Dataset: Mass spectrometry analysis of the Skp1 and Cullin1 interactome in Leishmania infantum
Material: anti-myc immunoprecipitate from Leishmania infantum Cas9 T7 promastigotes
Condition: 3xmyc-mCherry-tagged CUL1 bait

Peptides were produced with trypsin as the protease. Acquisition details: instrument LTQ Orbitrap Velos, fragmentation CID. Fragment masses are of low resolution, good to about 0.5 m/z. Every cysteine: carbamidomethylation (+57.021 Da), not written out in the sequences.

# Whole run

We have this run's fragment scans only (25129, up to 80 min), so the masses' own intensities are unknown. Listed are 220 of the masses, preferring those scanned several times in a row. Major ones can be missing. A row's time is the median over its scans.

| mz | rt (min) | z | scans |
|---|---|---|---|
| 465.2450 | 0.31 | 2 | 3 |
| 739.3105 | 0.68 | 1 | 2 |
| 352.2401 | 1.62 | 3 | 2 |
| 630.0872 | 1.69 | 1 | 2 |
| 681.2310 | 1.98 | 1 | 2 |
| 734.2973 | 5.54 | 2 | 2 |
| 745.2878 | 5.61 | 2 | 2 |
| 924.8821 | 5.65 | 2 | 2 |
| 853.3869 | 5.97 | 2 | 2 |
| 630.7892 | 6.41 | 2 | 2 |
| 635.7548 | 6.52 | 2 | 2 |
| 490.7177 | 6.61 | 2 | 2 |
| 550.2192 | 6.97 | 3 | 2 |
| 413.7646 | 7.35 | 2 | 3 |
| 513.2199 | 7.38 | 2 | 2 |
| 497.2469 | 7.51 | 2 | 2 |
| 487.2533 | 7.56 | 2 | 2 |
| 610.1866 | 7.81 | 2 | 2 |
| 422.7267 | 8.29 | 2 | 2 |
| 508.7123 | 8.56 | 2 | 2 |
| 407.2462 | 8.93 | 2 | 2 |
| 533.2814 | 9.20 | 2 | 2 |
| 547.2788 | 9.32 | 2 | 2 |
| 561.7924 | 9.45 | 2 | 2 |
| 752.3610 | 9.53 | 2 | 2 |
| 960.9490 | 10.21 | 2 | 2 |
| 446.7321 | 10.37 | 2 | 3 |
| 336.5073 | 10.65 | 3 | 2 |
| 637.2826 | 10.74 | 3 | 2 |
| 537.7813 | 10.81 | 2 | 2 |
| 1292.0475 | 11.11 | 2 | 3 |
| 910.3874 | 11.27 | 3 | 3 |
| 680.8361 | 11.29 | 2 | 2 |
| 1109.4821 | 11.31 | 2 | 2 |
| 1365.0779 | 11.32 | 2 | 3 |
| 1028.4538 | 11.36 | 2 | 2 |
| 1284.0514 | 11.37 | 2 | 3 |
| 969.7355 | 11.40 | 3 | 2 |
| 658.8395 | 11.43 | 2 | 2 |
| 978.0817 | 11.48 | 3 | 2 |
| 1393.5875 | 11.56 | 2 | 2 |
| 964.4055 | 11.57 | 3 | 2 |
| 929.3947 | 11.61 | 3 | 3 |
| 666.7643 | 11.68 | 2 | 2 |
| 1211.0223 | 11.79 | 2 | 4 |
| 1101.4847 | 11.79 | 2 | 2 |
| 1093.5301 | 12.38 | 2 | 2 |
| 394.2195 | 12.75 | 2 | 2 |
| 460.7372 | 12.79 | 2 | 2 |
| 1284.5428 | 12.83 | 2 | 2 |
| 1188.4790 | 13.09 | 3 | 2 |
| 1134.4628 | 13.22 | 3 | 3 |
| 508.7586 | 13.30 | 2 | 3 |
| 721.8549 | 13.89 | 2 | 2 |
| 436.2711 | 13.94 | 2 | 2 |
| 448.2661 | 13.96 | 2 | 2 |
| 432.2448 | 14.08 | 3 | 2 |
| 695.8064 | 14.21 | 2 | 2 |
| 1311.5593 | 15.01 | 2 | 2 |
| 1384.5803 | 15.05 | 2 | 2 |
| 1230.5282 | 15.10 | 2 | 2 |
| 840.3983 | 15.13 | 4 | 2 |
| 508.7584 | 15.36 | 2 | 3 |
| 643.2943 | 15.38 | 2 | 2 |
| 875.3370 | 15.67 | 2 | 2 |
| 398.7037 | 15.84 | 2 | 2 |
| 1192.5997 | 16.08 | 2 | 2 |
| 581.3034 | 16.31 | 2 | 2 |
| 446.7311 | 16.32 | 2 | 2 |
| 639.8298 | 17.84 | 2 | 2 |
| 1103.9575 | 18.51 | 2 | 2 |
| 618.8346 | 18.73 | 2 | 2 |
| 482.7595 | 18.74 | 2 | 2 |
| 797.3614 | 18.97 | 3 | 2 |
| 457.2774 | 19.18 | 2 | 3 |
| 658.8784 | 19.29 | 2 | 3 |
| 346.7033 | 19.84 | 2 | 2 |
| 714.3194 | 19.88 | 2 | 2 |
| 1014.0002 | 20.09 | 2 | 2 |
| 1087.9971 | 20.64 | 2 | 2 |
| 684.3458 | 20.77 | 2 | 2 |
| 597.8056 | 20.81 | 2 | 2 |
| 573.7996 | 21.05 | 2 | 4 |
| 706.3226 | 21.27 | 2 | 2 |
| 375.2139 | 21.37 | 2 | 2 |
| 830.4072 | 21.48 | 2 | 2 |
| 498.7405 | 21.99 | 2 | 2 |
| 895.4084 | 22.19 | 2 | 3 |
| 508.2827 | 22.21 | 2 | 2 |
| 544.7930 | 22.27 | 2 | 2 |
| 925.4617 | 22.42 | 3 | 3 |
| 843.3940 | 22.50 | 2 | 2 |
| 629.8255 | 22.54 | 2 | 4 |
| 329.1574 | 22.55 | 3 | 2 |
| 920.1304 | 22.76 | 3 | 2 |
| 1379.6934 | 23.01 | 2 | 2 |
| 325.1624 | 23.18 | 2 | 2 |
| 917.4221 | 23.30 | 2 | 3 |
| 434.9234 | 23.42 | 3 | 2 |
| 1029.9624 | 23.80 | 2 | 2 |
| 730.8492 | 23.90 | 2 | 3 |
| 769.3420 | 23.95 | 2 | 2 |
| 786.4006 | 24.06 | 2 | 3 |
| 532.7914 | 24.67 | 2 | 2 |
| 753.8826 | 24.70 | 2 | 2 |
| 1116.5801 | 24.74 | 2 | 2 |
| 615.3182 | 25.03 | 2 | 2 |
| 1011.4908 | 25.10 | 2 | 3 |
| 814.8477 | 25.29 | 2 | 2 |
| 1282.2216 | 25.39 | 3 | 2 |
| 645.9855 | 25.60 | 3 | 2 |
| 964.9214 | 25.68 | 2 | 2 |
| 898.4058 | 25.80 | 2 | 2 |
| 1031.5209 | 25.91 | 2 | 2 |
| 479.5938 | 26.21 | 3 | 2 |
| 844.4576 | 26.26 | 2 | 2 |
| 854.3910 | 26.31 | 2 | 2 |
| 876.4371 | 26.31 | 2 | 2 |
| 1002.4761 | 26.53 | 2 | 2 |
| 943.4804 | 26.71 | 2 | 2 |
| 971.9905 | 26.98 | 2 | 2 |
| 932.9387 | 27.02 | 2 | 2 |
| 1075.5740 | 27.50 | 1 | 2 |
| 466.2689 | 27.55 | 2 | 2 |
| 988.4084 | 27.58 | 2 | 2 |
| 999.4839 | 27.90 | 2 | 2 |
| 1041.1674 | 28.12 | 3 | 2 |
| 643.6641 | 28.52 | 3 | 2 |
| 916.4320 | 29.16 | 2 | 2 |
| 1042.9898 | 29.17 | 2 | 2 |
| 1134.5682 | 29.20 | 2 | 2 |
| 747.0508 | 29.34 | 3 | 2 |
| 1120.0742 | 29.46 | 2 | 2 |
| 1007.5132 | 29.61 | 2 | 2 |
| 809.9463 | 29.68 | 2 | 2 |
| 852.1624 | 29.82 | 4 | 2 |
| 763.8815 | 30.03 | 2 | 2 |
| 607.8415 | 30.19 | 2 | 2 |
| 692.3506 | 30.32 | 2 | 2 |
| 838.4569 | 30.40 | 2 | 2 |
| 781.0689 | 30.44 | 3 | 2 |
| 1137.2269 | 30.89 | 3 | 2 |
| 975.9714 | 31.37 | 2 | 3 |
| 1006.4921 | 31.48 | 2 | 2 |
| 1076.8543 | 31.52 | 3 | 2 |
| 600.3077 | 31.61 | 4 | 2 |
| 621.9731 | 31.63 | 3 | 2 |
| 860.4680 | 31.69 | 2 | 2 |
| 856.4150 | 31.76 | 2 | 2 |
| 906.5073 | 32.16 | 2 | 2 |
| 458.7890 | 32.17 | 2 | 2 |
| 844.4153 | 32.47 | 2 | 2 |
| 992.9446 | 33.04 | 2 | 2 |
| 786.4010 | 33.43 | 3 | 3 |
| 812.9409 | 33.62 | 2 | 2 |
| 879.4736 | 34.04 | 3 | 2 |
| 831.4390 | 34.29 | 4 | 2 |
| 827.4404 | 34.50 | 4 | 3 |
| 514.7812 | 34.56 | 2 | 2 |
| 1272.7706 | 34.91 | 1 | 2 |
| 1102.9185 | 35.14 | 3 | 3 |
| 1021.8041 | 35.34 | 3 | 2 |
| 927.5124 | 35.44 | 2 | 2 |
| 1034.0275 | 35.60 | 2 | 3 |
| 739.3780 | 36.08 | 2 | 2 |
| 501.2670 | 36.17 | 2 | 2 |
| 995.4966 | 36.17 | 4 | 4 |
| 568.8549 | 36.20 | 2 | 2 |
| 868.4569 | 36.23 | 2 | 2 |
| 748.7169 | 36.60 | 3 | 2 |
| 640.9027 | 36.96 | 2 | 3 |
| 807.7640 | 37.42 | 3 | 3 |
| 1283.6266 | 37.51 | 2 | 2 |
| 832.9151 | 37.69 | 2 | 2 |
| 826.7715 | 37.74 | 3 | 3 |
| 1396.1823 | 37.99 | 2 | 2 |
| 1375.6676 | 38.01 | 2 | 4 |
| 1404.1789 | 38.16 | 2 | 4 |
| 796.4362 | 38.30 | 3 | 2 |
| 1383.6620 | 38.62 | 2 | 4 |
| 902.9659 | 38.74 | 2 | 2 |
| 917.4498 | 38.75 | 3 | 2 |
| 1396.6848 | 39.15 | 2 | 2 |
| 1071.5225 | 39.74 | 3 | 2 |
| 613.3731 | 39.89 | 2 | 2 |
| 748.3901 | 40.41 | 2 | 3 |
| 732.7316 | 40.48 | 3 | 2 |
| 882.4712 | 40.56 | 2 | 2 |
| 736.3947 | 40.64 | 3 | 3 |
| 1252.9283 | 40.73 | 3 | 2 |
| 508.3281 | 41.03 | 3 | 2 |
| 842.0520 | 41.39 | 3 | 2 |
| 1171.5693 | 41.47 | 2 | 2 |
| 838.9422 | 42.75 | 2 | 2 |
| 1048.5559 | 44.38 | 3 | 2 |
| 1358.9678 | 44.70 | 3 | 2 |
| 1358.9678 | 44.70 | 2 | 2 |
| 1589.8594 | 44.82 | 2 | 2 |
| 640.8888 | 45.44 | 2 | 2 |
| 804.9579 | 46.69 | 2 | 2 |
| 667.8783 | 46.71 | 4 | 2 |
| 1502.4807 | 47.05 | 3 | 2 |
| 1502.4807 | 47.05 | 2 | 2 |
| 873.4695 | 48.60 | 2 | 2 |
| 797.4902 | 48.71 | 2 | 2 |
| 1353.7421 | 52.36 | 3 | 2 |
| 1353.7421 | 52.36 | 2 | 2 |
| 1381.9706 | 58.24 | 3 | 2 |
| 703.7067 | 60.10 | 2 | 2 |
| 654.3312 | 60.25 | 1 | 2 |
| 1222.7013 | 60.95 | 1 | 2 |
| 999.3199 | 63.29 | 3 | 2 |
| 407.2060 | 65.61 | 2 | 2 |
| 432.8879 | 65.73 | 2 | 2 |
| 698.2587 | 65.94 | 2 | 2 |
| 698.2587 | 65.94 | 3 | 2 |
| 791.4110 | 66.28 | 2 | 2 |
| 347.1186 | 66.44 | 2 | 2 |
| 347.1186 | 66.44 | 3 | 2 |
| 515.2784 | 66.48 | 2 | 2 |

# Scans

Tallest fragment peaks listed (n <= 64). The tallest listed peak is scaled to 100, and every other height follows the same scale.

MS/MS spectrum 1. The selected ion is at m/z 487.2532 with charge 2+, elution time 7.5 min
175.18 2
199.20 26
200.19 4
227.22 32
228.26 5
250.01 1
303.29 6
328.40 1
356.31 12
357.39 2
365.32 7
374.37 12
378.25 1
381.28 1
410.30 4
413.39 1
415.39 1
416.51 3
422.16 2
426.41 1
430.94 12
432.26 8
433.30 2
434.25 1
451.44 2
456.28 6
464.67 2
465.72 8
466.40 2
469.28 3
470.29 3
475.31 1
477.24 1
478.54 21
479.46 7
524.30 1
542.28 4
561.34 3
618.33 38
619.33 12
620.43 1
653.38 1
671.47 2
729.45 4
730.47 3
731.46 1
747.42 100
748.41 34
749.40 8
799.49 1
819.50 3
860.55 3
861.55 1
Assignment: LLEGEEQR
Estimated confidence: 99%
What each peak is:
* 175.18 = y1
* 199.20 = a2
* 227.22 = b2
* 303.29 = y2
* 356.31 = b3
* 357.39 = b3 13C
* 374.37 = y6(2+)
* 430.94 = y7(2+)
* 432.26 = y3
* 433.30 = y3 13C
* 478.54 = prec-18(2+)
* 542.28 = b5
* 561.34 = y4
* 618.33 = y5
* 619.33 = y5 13C
* 671.47 = b6
* 729.45 = y6-18
* 747.42 = y6
* 748.41 = y6 13C
* 799.49 = b7
* 860.55 = y7
* 861.55 = y7 13C

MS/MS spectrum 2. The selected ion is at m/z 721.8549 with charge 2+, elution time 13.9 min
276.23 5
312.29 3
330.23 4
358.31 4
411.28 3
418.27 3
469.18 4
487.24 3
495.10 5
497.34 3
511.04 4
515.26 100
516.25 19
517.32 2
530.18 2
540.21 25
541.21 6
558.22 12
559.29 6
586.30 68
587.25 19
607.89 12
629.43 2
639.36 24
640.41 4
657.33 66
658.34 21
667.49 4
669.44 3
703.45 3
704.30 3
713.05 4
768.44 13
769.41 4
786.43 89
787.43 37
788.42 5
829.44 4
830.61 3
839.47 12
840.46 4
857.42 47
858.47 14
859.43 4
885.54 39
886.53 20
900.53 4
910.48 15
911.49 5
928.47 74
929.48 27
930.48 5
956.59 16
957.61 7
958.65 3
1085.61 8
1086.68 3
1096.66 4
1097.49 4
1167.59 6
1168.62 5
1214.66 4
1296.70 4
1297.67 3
Assignment: EVEEAVEAAPAAEK
Estimated confidence: 99%
What each peak is:
* 276.23 = y2
* 358.31 = b3
* 418.27 = y4
* 469.18 = b4-18
* 487.24 = b4
* 497.34 = y5-18
* 515.26 = y5
* 516.25 = y5 13C
* 530.18 = a5
* 540.21 = b5-18
* 558.22 = b5
* 559.29 = b5 13C
* 586.30 = y6
* 587.25 = y6 13C
* 607.89 = y12(2+)
* 629.43 = a6
* 639.36 = b6-18 or y7-18
* 657.33 = b6 or y7
* 713.05 = prec-18(2+)
* 768.44 = y8-18 or b7-18
* 786.43 = y8
* 787.43 = y8 13C
* 829.44 = a8
* 839.47 = b8-18
* 840.46 = b8-18 13C
* 857.42 = b8
* 858.47 = b8 13C
* 885.54 = y9
* 886.53 = y9 13C
* 900.53 = a9
* 910.48 = b9-18
* 911.49 = b9-18 13C
* 928.47 = b9
* 929.48 = b9 13C
* 956.59 = y10
* 957.61 = y10 13C
* 1085.61 = y11
* 1086.68 = y11 13C
* 1096.66 = b11
* 1167.59 = b12
* 1168.62 = b12 13C
* 1214.66 = y12

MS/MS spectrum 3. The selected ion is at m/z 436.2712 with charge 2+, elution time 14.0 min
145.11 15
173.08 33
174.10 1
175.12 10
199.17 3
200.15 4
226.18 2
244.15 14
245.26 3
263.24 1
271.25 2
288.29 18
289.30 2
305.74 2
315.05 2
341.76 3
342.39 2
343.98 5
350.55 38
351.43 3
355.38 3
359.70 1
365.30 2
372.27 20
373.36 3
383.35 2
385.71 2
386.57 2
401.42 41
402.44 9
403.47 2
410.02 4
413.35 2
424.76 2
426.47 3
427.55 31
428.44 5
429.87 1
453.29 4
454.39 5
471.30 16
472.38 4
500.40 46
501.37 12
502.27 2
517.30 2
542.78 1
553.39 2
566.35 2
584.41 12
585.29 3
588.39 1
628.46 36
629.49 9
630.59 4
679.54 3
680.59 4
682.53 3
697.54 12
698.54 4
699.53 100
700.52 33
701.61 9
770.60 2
Assignment: TAAQVILR
Estimated confidence: 99%
What each peak is:
* 145.11 = a2
* 173.08 = b2
* 175.12 = y1
* 244.15 = b3
* 271.25 = y2-17
* 288.29 = y2
* 350.55 = y6(2+)
* 372.27 = b4
* 373.36 = b4 13C
* 401.42 = y3
* 402.44 = y3 13C
* 427.55 = prec-18(2+)
* 453.29 = b5-18
* 471.30 = b5
* 472.38 = b5 13C
* 500.40 = y4
* 501.37 = y4 13C
* 566.35 = b6-18
* 584.41 = b6
* 585.29 = b6 13C
* 628.46 = y5
* 629.49 = y5 13C
* 679.54 = b7-18
* 682.53 = y6-17
* 697.54 = b7
* 698.54 = b7 13C
* 699.53 = y6
* 700.52 = y6 13C
* 770.60 = y7

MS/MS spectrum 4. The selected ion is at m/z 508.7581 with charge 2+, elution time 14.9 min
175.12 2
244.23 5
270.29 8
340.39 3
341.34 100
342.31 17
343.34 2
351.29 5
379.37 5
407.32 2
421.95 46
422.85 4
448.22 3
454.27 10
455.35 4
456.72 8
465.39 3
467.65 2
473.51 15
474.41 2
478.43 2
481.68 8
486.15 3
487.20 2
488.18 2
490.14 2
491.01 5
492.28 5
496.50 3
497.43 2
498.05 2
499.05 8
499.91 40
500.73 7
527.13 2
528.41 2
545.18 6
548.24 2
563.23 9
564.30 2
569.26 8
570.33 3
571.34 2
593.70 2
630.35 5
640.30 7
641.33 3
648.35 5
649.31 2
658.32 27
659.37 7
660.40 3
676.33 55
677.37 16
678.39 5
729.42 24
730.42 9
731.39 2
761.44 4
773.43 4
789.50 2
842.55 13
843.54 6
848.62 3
Assignment: SSICDIPPK
Estimated confidence: 99%
What each peak is:
* 175.12 = b2
* 244.23 = y2
* 270.29 = b3-18
* 341.34 = y3
* 421.95 = y7(2+)
* 448.22 = b4
* 454.27 = y4
* 455.35 = y4 13C
* 499.91 = prec-18(2+)
* 545.18 = b5-18
* 563.23 = b5
* 564.30 = b5 13C
* 569.26 = y5
* 570.33 = y5 13C
* 658.32 = b6-18
* 659.37 = b6-18 13C
* 676.33 = b6
* 677.37 = b6 13C
* 729.42 = y6
* 730.42 = y6 13C
* 773.43 = b7
* 842.55 = y7
* 843.54 = y7 13C

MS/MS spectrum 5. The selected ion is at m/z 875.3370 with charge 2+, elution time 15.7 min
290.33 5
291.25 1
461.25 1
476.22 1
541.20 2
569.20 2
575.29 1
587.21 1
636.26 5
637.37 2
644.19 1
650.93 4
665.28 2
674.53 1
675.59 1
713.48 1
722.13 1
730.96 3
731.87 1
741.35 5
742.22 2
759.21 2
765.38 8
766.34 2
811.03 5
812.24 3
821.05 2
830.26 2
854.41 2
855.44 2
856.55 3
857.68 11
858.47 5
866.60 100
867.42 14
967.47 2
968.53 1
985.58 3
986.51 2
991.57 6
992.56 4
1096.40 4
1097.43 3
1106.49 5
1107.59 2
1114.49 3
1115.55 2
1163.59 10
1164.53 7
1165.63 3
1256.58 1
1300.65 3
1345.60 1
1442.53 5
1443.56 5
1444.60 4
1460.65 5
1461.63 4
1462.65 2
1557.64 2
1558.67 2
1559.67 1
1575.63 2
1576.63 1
Assignment: ECCHGDLLECADDR
Estimated confidence: 99%
What each peak is:
* 290.33 = y2
* 636.26 = y5
* 637.37 = y5 13C
* 650.93 = y11(2+)
* 741.35 = b6-18
* 742.22 = b6-18 13C
* 759.21 = b6
* 765.38 = y6
* 766.34 = y6 13C
* 811.03 = y13(2+)
* 854.41 = b7-18
* 866.60 = prec-18(2+)
* 967.47 = b8-18
* 968.53 = b8-18 13C
* 985.58 = b8
* 986.51 = b8 13C
* 991.57 = y8
* 992.56 = y8 13C
* 1096.40 = b9-18
* 1097.43 = b9-18 13C
* 1106.49 = y9
* 1107.59 = y9 13C
* 1114.49 = b9
* 1115.55 = b9 13C
* 1163.59 = y10
* 1164.53 = y10 13C
* 1256.58 = b10-18
* 1300.65 = y11
* 1345.60 = b11
* 1557.64 = b13-18
* 1558.67 = b13-18 13C
* 1575.63 = b13
* 1576.63 = b13 13C

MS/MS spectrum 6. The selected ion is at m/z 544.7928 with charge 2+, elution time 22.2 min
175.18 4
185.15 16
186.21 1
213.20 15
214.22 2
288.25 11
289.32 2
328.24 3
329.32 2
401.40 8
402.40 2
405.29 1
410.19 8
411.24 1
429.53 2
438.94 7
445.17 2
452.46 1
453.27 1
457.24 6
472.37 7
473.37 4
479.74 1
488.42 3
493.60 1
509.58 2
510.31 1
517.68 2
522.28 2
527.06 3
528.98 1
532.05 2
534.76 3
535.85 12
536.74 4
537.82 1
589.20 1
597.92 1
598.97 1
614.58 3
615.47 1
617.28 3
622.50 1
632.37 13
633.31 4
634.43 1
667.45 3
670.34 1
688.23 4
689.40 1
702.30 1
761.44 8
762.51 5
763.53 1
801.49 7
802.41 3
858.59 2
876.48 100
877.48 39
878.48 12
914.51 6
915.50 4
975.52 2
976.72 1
Assignment: LVDECALLR
Estimated confidence: 99%
What each peak is:
* 175.18 = y1
* 185.15 = a2
* 213.20 = b2
* 288.25 = y2
* 328.24 = b3
* 401.40 = y3
* 402.40 = y3 13C
* 438.94 = y7(2+)
* 457.24 = b4
* 472.37 = y4
* 488.42 = y8(2+)
* 535.85 = prec-18(2+)
* 617.28 = b5
* 632.37 = y5
* 633.31 = y5 13C
* 688.23 = b6
* 689.40 = b6 13C
* 761.44 = y6
* 762.51 = y6 13C
* 801.49 = b7
* 802.41 = b7 13C
* 858.59 = y7-18
* 876.48 = y7
* 877.48 = y7 13C
* 914.51 = b8
* 915.50 = b8 13C
* 975.52 = y8
* 976.72 = y8 13C

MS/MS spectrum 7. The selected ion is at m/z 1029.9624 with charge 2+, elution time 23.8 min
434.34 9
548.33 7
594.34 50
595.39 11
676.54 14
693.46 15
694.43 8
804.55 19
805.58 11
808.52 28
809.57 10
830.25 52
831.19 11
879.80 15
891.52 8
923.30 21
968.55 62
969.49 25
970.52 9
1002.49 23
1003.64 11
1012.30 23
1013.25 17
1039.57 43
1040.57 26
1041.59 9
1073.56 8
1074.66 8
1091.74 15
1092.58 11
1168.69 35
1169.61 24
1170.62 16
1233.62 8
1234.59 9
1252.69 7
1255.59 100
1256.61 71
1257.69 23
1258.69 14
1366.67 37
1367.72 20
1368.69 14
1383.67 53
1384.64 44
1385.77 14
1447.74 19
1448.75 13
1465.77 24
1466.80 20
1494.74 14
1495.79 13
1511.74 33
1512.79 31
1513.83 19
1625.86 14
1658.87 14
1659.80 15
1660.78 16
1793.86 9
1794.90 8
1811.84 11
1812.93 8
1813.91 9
Assignment: VDSVFQQSEACDVCSVTK
Estimated confidence: 99%
What each peak is:
* 434.34 = y4
* 548.33 = b5
* 594.34 = y5
* 595.39 = y5 13C
* 676.54 = b6
* 693.46 = y6
* 694.43 = y6 13C
* 804.55 = b7
* 805.58 = b7 13C
* 808.52 = y7
* 809.57 = y7 13C
* 830.25 = y14(2+)
* 879.80 = y15(2+)
* 891.52 = b8
* 923.30 = y16(2+)
* 968.55 = y8
* 969.49 = y8 13C
* 1002.49 = b9-18
* 1003.64 = b9-18 13C
* 1039.57 = y9
* 1040.57 = y9 13C
* 1073.56 = b10-18
* 1091.74 = b10
* 1092.58 = b10 13C
* 1168.69 = y10
* 1169.61 = y10 13C
* 1233.62 = b11-18
* 1234.59 = b11-17
* 1255.59 = y11
* 1256.61 = y11 13C
* 1366.67 = b12
* 1367.72 = b12 13C
* 1383.67 = y12
* 1384.64 = y12 13C
* 1447.74 = b13-18
* 1465.77 = b13
* 1466.80 = b13 13C
* 1494.74 = y13-17
* 1495.79 = y13-17 13C
* 1511.74 = y13
* 1512.79 = y13 13C
* 1625.86 = b14
* 1658.87 = y14
* 1659.80 = y14 13C
* 1793.86 = b16-18
* 1794.90 = b16-18 13C
* 1811.84 = b16
* 1812.93 = b16 13C

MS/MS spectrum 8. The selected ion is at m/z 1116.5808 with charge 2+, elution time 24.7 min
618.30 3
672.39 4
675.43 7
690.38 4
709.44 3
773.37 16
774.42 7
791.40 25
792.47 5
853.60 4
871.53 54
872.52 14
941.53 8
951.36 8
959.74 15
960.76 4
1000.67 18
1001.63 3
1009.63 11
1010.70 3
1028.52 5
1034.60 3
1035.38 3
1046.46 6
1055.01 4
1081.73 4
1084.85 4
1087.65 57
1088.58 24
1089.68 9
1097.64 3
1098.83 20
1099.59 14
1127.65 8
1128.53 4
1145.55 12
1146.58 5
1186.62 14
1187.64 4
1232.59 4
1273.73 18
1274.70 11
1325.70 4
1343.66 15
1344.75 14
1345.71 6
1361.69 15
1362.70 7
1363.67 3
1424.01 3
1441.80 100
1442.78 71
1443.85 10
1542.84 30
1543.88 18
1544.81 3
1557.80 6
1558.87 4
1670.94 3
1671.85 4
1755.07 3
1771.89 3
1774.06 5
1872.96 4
Assignment: DVVM(ox)TQTPASVSEPVGGTVTIK
Estimated confidence: 99%
What each peak is:
* 618.30 = y6
* 672.39 = b6-18
* 675.43 = y7
* 690.38 = b6
* 773.37 = b7-18
* 791.40 = b7
* 792.47 = b7 13C
* 853.60 = y9-18
* 871.53 = y9
* 872.52 = y9 13C
* 941.53 = b9-18
* 1000.67 = y10
* 1001.63 = y10 13C
* 1009.63 = y20(2+)
* 1028.52 = b10-18
* 1046.46 = b10
* 1087.65 = y11
* 1088.58 = y11 13C
* 1127.65 = b11-18
* 1145.55 = b11
* 1146.58 = b11 13C
* 1186.62 = y12
* 1187.64 = y12 13C
* 1232.59 = b12
* 1273.73 = y13
* 1274.70 = y13 13C
* 1343.66 = b13-18
* 1344.75 = y14
* 1345.71 = y14 13C
* 1361.69 = b13
* 1362.70 = b13 13C
* 1441.80 = y15
* 1442.78 = y15 13C
* 1542.84 = y16
* 1543.88 = y16 13C
* 1557.80 = b15
* 1558.87 = b15 13C
* 1670.94 = y17
* 1671.85 = b17
* 1771.89 = y18

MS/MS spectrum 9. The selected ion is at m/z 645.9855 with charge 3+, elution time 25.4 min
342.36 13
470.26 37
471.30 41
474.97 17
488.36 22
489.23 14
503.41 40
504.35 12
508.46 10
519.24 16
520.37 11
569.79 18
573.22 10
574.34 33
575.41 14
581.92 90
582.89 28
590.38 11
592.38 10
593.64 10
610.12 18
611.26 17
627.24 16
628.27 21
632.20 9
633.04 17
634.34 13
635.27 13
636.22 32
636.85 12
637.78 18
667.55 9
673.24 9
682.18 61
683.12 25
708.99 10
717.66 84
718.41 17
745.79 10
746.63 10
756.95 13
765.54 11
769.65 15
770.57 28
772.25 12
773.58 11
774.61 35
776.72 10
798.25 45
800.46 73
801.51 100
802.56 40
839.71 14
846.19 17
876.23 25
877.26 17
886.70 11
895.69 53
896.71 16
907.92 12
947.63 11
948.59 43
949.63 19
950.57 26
Assignment: NARPPFDCGFEAAGTVVK
Estimated confidence: 99%
What each peak is:
* 342.36 = b6(2+) or b3
* 503.41 = y5
* 504.35 = y5 13C
* 508.46 = b9(2+)
* 519.24 = b5-17
* 569.79 = y11(2+)
* 574.34 = y6
* 575.41 = y6 13C
* 581.92 = b10(2+)
* 682.18 = b12(2+)
* 717.66 = b13(2+)
* 745.79 = b14(2+)
* 774.61 = y8
* 798.25 = b7 or y15(2+)
* 846.19 = b16(2+)
* 876.23 = y16(2+)
* 895.69 = b17(2+)

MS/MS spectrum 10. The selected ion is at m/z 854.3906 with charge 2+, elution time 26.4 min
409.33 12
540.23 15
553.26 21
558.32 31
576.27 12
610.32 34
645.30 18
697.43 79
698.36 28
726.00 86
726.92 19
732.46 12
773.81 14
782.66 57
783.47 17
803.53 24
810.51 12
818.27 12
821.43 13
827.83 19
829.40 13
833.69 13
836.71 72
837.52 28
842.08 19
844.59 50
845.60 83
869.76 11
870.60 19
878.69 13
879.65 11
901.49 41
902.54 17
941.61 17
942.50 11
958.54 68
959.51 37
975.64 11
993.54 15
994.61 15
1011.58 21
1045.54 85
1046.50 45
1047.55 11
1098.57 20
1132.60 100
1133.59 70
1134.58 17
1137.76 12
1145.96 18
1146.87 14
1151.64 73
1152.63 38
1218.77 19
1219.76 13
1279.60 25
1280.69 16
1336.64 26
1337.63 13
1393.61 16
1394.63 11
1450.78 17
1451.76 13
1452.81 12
Assignment: GSLGGGFSSGGFSGGSFSR
Estimated confidence: 99%
What each peak is:
* 409.33 = y3
* 553.26 = y5
* 558.32 = b7-18
* 576.27 = b7
* 610.32 = y6
* 645.30 = b8-18
* 697.43 = y7
* 698.36 = y7 13C
* 726.00 = y16(2+)
* 732.46 = b9-18
* 782.66 = y17(2+)
* 844.59 = y8
* 845.60 = prec-18(2+)
* 901.49 = y9
* 902.54 = y9 13C
* 958.54 = y10
* 959.51 = y10 13C
* 993.54 = b12-18
* 1011.58 = b12
* 1045.54 = y11
* 1046.50 = y11 13C
* 1098.57 = b13
* 1132.60 = y12
* 1133.59 = y12 13C
* 1279.60 = y13
* 1280.69 = y13 13C
* 1336.64 = y14
* 1337.63 = y14 13C
* 1393.61 = y15
* 1394.63 = y15 13C
* 1450.78 = y16
* 1451.76 = y16 13C

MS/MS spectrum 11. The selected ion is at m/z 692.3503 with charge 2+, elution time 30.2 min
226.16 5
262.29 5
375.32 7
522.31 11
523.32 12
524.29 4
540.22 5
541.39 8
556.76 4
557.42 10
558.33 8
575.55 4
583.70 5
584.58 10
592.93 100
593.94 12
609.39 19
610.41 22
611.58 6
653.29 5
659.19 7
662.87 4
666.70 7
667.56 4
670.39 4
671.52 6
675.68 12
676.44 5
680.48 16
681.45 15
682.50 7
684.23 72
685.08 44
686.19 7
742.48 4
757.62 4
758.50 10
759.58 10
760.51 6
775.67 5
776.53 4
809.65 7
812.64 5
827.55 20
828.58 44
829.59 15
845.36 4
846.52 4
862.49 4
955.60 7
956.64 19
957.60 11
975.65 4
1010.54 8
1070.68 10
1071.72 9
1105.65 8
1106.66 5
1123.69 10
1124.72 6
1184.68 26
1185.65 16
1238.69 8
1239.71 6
Assignment: SLNNQFASFIDK
Estimated confidence: 99%
What each peak is:
* 262.29 = y2
* 375.32 = y3
* 522.31 = y4
* 557.42 = b5
* 609.39 = y5
* 680.48 = y6
* 758.50 = b7-17
* 809.65 = y7-18
* 827.55 = y7
* 862.49 = b8
* 955.60 = y8
* 1105.65 = b10-17
* 1106.66 = b10-17 13C

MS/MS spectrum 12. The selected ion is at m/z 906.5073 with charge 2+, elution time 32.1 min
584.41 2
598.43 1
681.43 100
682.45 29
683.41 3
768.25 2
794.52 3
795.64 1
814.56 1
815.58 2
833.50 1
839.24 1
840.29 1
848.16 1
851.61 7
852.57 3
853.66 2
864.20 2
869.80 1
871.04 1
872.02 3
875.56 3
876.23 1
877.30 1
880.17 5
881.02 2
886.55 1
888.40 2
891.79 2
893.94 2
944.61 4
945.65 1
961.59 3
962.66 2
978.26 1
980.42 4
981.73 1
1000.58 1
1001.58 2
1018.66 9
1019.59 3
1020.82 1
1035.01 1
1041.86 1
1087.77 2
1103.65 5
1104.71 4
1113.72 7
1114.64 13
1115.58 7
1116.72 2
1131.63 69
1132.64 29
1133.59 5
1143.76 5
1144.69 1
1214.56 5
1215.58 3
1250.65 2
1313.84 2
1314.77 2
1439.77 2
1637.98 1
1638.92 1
Assignment: ALNSLVAYEGIPPNVVR
Estimated confidence: 99%
What each peak is:
* 681.43 = y6
* 682.45 = y6 13C
* 794.52 = y7
* 795.64 = y7 13C
* 815.58 = b8-17
* 851.61 = y8
* 852.57 = y8 13C
* 944.61 = b9-17
* 945.65 = b9-17 13C
* 961.59 = b9
* 980.42 = y9
* 1018.66 = b10
* 1019.59 = b10 13C
* 1103.65 = a11
* 1113.72 = b11-18
* 1114.64 = b11-17
* 1115.58 = b11-17 13C
* 1131.63 = b11
* 1132.64 = b11 13C
* 1143.76 = y10
* 1144.69 = y10 13C
* 1214.56 = y11
* 1215.58 = y11 13C

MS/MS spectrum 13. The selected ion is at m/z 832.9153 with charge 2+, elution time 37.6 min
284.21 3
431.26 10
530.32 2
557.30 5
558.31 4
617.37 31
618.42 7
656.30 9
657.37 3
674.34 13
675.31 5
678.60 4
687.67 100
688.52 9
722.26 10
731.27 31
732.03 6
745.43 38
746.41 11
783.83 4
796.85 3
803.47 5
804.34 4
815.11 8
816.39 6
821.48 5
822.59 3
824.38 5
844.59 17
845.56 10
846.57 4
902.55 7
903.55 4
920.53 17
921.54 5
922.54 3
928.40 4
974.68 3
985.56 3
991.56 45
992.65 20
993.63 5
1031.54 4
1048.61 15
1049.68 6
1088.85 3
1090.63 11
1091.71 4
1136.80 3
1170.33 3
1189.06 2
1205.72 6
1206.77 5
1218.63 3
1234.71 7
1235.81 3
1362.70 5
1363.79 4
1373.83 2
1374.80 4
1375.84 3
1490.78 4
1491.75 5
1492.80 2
Assignment: GFSPADVFVQWQQR
Estimated confidence: 99%
What each peak is:
* 431.26 = y3
* 557.30 = b6-18
* 617.37 = y4
* 618.42 = y4 13C
* 656.30 = b7-18
* 657.37 = b7-18 13C
* 674.34 = b7
* 675.31 = b7 13C
* 687.67 = y11(2+)
* 731.27 = y12(2+)
* 745.43 = y5
* 746.41 = y5 13C
* 803.47 = b8-18
* 821.48 = b8
* 822.59 = b8 13C
* 844.59 = y6
* 845.56 = y6 13C
* 902.55 = b9-18
* 903.55 = b9-18 13C
* 920.53 = b9
* 921.54 = b9 13C
* 991.56 = y7
* 992.65 = y7 13C
* 1031.54 = b10-17
* 1048.61 = b10
* 1049.68 = b10 13C
* 1090.63 = y8
* 1091.71 = y8 13C
* 1205.72 = y9
* 1206.77 = y9 13C
* 1234.71 = b11
* 1235.81 = b11 13C
* 1362.70 = b12
* 1363.79 = b12 13C
* 1373.83 = y11
* 1490.78 = b13

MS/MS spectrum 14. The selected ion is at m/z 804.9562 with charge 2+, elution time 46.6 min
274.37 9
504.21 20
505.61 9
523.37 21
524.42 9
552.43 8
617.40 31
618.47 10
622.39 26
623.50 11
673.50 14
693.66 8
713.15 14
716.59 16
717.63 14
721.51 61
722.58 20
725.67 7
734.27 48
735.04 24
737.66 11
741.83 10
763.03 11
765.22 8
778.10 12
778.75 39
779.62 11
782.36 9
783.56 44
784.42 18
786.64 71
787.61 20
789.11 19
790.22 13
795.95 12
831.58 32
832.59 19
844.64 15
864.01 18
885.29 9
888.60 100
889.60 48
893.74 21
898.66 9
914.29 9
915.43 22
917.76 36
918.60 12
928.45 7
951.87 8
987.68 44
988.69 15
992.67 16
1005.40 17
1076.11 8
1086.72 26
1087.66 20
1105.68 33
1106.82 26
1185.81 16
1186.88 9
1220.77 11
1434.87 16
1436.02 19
Assignment: AAPIAVVVGDVLDDVR
Estimated confidence: 99%
What each peak is:
* 274.37 = y2
* 504.21 = y4
* 505.61 = b6-18
* 523.37 = b6
* 524.42 = b6 13C
* 617.40 = y5
* 618.47 = y5 13C
* 622.39 = b7
* 623.50 = b7 13C
* 716.59 = y6
* 721.51 = b8
* 722.58 = b8 13C
* 734.27 = y14(2+)
* 778.75 = b9
* 779.62 = b9 13C
* 795.95 = prec-18(2+)
* 831.58 = y7
* 832.59 = y7 13C
* 888.60 = y8
* 889.60 = y8 13C
* 893.74 = b10
* 987.68 = y9
* 988.69 = y9 13C
* 992.67 = b11
* 1086.72 = y10
* 1105.68 = b12
* 1106.82 = b12 13C
* 1185.81 = y11
* 1186.88 = y11 13C
* 1220.77 = b13
* 1434.87 = b15

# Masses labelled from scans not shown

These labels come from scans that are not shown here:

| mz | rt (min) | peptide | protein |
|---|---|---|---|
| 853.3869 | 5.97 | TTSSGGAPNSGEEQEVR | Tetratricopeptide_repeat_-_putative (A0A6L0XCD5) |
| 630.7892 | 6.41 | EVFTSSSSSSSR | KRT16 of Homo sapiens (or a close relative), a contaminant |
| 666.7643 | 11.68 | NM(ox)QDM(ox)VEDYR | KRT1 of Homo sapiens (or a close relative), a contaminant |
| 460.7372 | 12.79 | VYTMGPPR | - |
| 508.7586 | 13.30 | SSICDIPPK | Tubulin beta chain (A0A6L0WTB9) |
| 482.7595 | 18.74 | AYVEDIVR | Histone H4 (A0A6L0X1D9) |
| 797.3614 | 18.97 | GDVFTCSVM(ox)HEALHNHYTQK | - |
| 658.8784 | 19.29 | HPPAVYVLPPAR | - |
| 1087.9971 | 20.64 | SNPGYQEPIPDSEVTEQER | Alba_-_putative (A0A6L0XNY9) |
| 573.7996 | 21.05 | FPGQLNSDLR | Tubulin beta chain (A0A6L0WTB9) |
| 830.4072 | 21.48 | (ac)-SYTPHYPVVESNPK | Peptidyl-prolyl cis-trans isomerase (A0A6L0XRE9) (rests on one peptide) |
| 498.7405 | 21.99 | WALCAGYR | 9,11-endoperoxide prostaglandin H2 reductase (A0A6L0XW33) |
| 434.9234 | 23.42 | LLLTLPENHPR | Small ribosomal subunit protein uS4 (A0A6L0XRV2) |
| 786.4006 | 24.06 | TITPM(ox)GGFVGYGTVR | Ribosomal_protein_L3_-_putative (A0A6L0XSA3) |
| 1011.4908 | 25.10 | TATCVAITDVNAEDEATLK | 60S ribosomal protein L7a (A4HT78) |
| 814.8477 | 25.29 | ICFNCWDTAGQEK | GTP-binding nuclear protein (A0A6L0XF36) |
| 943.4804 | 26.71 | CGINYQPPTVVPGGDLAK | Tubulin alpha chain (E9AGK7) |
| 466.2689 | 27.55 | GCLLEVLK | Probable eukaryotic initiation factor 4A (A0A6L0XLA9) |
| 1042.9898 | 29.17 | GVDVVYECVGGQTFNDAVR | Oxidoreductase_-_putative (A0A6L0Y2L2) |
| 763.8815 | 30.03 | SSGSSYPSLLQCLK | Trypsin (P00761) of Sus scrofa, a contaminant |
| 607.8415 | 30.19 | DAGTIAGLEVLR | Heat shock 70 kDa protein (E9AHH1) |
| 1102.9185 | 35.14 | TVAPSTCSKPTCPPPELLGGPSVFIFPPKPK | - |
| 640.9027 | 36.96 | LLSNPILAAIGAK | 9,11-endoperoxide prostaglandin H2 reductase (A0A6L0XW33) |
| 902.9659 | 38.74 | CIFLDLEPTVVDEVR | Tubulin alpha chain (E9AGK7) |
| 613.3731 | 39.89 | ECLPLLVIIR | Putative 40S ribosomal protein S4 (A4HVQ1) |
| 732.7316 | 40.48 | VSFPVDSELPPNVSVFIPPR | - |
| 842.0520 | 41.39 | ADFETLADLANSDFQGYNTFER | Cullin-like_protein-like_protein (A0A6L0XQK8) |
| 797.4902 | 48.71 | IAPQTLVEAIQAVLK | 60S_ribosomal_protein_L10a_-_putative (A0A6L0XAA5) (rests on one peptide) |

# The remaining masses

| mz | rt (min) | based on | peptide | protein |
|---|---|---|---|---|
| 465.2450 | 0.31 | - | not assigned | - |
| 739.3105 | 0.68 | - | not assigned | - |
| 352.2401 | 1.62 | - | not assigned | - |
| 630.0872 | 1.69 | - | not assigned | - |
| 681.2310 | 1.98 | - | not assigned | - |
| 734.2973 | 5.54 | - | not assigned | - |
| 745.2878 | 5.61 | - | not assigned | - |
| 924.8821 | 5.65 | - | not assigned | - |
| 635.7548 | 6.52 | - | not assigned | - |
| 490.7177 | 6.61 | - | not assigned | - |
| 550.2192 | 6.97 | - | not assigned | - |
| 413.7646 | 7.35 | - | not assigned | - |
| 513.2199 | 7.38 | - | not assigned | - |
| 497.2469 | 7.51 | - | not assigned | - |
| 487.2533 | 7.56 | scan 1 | LLEGEEQR | - |
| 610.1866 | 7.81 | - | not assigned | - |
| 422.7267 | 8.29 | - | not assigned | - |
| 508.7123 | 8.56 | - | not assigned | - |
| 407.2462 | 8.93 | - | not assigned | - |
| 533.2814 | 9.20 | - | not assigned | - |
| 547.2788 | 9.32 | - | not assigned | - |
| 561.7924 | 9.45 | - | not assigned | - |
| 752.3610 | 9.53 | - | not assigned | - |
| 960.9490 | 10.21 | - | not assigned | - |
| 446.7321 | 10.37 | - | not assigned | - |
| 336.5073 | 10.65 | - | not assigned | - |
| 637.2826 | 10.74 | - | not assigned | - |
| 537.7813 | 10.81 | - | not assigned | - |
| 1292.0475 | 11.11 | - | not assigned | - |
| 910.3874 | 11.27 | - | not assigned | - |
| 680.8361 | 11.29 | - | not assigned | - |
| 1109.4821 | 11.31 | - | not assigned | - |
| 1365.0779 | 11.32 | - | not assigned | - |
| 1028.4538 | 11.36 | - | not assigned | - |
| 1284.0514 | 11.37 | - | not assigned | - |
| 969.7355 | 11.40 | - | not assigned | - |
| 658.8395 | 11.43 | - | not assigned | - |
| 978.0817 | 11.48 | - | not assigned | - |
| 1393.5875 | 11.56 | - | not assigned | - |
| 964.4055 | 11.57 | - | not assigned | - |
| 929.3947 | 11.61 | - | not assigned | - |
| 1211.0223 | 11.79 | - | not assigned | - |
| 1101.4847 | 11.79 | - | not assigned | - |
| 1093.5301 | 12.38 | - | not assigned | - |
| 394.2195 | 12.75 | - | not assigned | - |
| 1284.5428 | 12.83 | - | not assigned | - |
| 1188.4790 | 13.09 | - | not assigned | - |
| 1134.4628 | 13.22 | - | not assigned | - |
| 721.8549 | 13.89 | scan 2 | EVEEAVEAAPAAEK | LinJ35.0510 (or a close relative) |
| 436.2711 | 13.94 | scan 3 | TAAQVILR | 9,11-endoperoxide prostaglandin H2 reductase (A0A6L0XW33) |
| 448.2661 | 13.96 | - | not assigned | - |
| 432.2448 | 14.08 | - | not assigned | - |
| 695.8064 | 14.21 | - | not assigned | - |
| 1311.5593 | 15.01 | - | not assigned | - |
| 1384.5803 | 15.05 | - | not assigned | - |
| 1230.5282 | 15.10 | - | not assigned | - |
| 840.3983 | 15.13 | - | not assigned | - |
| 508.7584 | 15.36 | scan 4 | SSICDIPPK | Tubulin beta chain (A0A6L0WTB9) |
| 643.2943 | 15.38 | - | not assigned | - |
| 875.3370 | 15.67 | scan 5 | ECCHGDLLECADDR | ALB of Bos taurus, a contaminant |
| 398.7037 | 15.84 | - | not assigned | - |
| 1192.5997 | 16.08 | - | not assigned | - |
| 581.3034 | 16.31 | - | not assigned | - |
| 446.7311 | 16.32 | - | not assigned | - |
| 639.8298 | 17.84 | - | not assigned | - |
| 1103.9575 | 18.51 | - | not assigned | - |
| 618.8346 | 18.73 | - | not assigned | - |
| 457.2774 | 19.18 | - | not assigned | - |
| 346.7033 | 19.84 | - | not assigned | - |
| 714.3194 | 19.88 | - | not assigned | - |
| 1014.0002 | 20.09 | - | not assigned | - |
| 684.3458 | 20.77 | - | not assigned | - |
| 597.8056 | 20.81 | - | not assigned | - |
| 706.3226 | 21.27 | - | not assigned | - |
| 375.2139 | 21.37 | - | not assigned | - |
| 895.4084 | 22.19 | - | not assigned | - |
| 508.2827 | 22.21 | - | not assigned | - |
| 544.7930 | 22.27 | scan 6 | LVDECALLR | Tetratricopeptide_repeat_-_putative (A0A6L0XCD5) |
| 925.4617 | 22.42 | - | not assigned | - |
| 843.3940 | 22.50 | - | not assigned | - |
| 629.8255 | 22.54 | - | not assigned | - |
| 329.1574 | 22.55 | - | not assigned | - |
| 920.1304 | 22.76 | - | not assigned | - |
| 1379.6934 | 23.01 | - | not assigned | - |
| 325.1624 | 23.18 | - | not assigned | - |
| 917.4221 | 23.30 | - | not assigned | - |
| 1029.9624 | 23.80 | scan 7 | VDSVFQQSEACDVCSVTK | Ribosomal_protein_L3_-_putative (A0A6L0XSA3) |
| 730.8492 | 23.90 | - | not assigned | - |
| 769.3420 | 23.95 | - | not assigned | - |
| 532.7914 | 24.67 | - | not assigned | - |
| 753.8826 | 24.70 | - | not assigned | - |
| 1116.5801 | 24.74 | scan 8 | DVVM(ox)TQTPASVSEPVGGTVTIK | - |
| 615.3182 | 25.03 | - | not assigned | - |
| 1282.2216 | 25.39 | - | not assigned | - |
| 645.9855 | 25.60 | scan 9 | NARPPFDCGFEAAGTVVK | Oxidoreductase_-_putative (A0A6L0Y2L2) |
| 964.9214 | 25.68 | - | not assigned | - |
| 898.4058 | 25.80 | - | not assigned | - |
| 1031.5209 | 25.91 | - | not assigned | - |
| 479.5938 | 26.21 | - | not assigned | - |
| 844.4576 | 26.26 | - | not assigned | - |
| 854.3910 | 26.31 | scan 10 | GSLGGGFSSGGFSGGSFSR | KRT10 of Homo sapiens (or a close relative), a contaminant |
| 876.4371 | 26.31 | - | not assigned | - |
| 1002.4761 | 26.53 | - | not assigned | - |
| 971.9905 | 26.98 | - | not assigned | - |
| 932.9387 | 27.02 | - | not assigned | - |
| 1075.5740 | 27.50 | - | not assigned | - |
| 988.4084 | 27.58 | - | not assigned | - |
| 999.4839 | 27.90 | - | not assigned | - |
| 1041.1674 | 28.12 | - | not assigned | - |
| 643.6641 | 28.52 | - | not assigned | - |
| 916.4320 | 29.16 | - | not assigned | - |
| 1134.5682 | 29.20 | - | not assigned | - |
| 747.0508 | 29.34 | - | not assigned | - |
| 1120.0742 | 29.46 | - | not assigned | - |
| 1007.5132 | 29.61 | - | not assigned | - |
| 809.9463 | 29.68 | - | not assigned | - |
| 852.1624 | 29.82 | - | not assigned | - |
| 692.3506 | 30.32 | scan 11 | SLNNQFASFIDK | KRT1 of Homo sapiens (or a close relative), a contaminant |
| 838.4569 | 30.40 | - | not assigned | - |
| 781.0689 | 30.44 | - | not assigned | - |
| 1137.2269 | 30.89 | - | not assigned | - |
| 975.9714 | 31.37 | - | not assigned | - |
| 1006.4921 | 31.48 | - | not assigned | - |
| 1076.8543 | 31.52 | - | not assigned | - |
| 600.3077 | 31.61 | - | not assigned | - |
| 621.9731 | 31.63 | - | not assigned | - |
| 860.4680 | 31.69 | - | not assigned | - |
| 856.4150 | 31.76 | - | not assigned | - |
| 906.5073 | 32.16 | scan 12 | ALNSLVAYEGIPPNVVR | 60S_ribosomal_protein_L13a_-_putative (A0A6L0XZU4) |
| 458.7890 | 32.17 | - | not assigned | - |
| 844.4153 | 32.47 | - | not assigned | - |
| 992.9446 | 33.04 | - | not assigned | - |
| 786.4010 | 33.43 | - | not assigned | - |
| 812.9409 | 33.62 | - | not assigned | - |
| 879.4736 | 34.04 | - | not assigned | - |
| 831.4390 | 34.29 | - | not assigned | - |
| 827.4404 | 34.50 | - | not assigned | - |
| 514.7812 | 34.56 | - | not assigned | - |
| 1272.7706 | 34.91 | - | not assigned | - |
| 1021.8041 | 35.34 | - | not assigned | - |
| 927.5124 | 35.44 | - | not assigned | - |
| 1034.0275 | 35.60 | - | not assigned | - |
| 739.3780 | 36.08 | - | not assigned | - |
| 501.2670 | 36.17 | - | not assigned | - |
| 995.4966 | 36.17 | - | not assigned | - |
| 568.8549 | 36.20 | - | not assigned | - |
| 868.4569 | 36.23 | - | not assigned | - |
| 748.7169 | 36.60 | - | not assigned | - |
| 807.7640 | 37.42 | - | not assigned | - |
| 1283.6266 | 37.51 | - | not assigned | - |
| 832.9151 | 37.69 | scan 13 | GFSPADVFVQWQQR | - |
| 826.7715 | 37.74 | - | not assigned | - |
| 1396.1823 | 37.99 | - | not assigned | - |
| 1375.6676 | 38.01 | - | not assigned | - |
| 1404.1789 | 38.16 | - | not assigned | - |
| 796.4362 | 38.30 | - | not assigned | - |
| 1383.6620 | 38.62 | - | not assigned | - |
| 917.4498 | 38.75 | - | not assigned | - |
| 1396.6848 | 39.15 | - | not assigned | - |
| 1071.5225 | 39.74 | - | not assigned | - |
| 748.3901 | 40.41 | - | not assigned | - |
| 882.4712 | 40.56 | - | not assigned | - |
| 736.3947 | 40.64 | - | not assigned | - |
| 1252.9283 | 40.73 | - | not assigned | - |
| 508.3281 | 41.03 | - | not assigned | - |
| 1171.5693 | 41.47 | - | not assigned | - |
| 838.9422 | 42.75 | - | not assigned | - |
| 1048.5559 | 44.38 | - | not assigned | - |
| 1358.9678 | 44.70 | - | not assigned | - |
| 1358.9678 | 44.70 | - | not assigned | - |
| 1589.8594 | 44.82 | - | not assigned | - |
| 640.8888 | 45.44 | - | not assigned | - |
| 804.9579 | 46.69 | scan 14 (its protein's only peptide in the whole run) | AAPIAVVVGDVLDDVR | 60S_ribosomal_protein_L18_-_putative (A0A6L0XU90) (rests on one peptide) |
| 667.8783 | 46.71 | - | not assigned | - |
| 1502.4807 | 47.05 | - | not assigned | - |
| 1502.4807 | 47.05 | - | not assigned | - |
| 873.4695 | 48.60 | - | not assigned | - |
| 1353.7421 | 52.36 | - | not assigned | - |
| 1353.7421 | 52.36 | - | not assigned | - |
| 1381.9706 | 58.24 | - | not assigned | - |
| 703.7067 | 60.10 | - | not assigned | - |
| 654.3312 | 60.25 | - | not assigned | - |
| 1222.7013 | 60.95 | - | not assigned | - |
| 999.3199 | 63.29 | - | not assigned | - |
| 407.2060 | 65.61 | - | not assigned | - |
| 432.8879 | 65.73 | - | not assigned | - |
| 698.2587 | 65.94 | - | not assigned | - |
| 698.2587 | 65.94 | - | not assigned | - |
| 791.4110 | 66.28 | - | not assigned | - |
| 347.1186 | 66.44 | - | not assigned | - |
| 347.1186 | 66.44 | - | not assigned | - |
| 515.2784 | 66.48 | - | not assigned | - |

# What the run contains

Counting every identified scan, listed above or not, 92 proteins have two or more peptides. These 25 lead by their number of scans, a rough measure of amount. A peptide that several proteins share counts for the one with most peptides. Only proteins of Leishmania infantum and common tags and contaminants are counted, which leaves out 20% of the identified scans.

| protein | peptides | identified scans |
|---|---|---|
| Trypsin (P00761, Sus scrofa), a common contaminant | 5 | 42 |
| Tubulin beta chain (LINF_080017700, A0A6L0WTB9) | 16 | 29 |
| Tubulin alpha chain (LINJ_13_1460, E9AGK7) | 10 | 22 |
| Keratin, type I cytoskeletal 10 (KRT10, P13645, Homo sapiens), a common contaminant | 16 | 20 |
| Keratin, type II cytoskeletal 1 (KRT1, P04264, Homo sapiens), a common contaminant | 12 | 17 |
| Keratin, type II cytoskeletal 2 epidermal (KRT2, P35908, Homo sapiens), a common contaminant | 14 | 15 |
| Cullin-like_protein-like_protein (LINF_240029100, A0A6L0XQK8) | 11 | 15 |
| Ribosomal_protein_L3_-_putative (LINF_320038800, A0A6L0XSA3) | 9 | 14 |
| 9,11-endoperoxide prostaglandin H2 reductase (LINF_310029700, A0A6L0XW33) | 9 | 14 |
| Probable eukaryotic initiation factor 4A (LINF_320009100, A0A6L0XLA9) | 11 | 12 |
| Albumin (ALB, P02769, Bos taurus), a common contaminant | 9 | 11 |
| Putative 40S ribosomal protein S4 (LINJ_13_1130, A4HVQ1) | 7 | 11 |
| Oxidoreductase_-_putative (LINF_360050900, A0A6L0Y2L2) | 7 | 11 |
| Keratin, type I cytoskeletal 9 (KRT9, P35527, Homo sapiens), a common contaminant | 10 | 10 |
| Probable eukaryotic initiation factor 4A (LINJ_35_3150, A4IBK1) | 10 | 10 |
| Hypothetical_protein_-_conserved (LINF_150014400, A0A6L0WUC5) | 9 | 9 |
| Tetratricopeptide_repeat_-_putative (LINF_210010900, A0A6L0XCD5) | 6 | 9 |
| 60S ribosomal protein L7a (LINJ_07_0550, A4HT78) | 5 | 8 |
| Glutaminyl_cyclase_-_putative (LINF_050014700, A0A6L0WHU8) | 7 | 7 |
| Keratin, type I cytoskeletal 14 (KRT14, P02533, Homo sapiens), a common contaminant | 6 | 7 |
| Small ribosomal subunit protein uS4 (LINF_070012400, A0A6L0XRV2) | 6 | 7 |
| Histone H4 (LINF_150005000, A0A6L0X1D9) | 6 | 7 |
| Heat shock 70 kDa protein (LINJ_28_3060, E9AHH1) | 6 | 6 |
| Elongation factor 1-alpha (LINJ_17_0110, E9AGP5) | 6 | 6 |
| Sodium stibogluconate resistance protein, putative (LinJ_31_3400, A4I6I2) | 5 | 6 |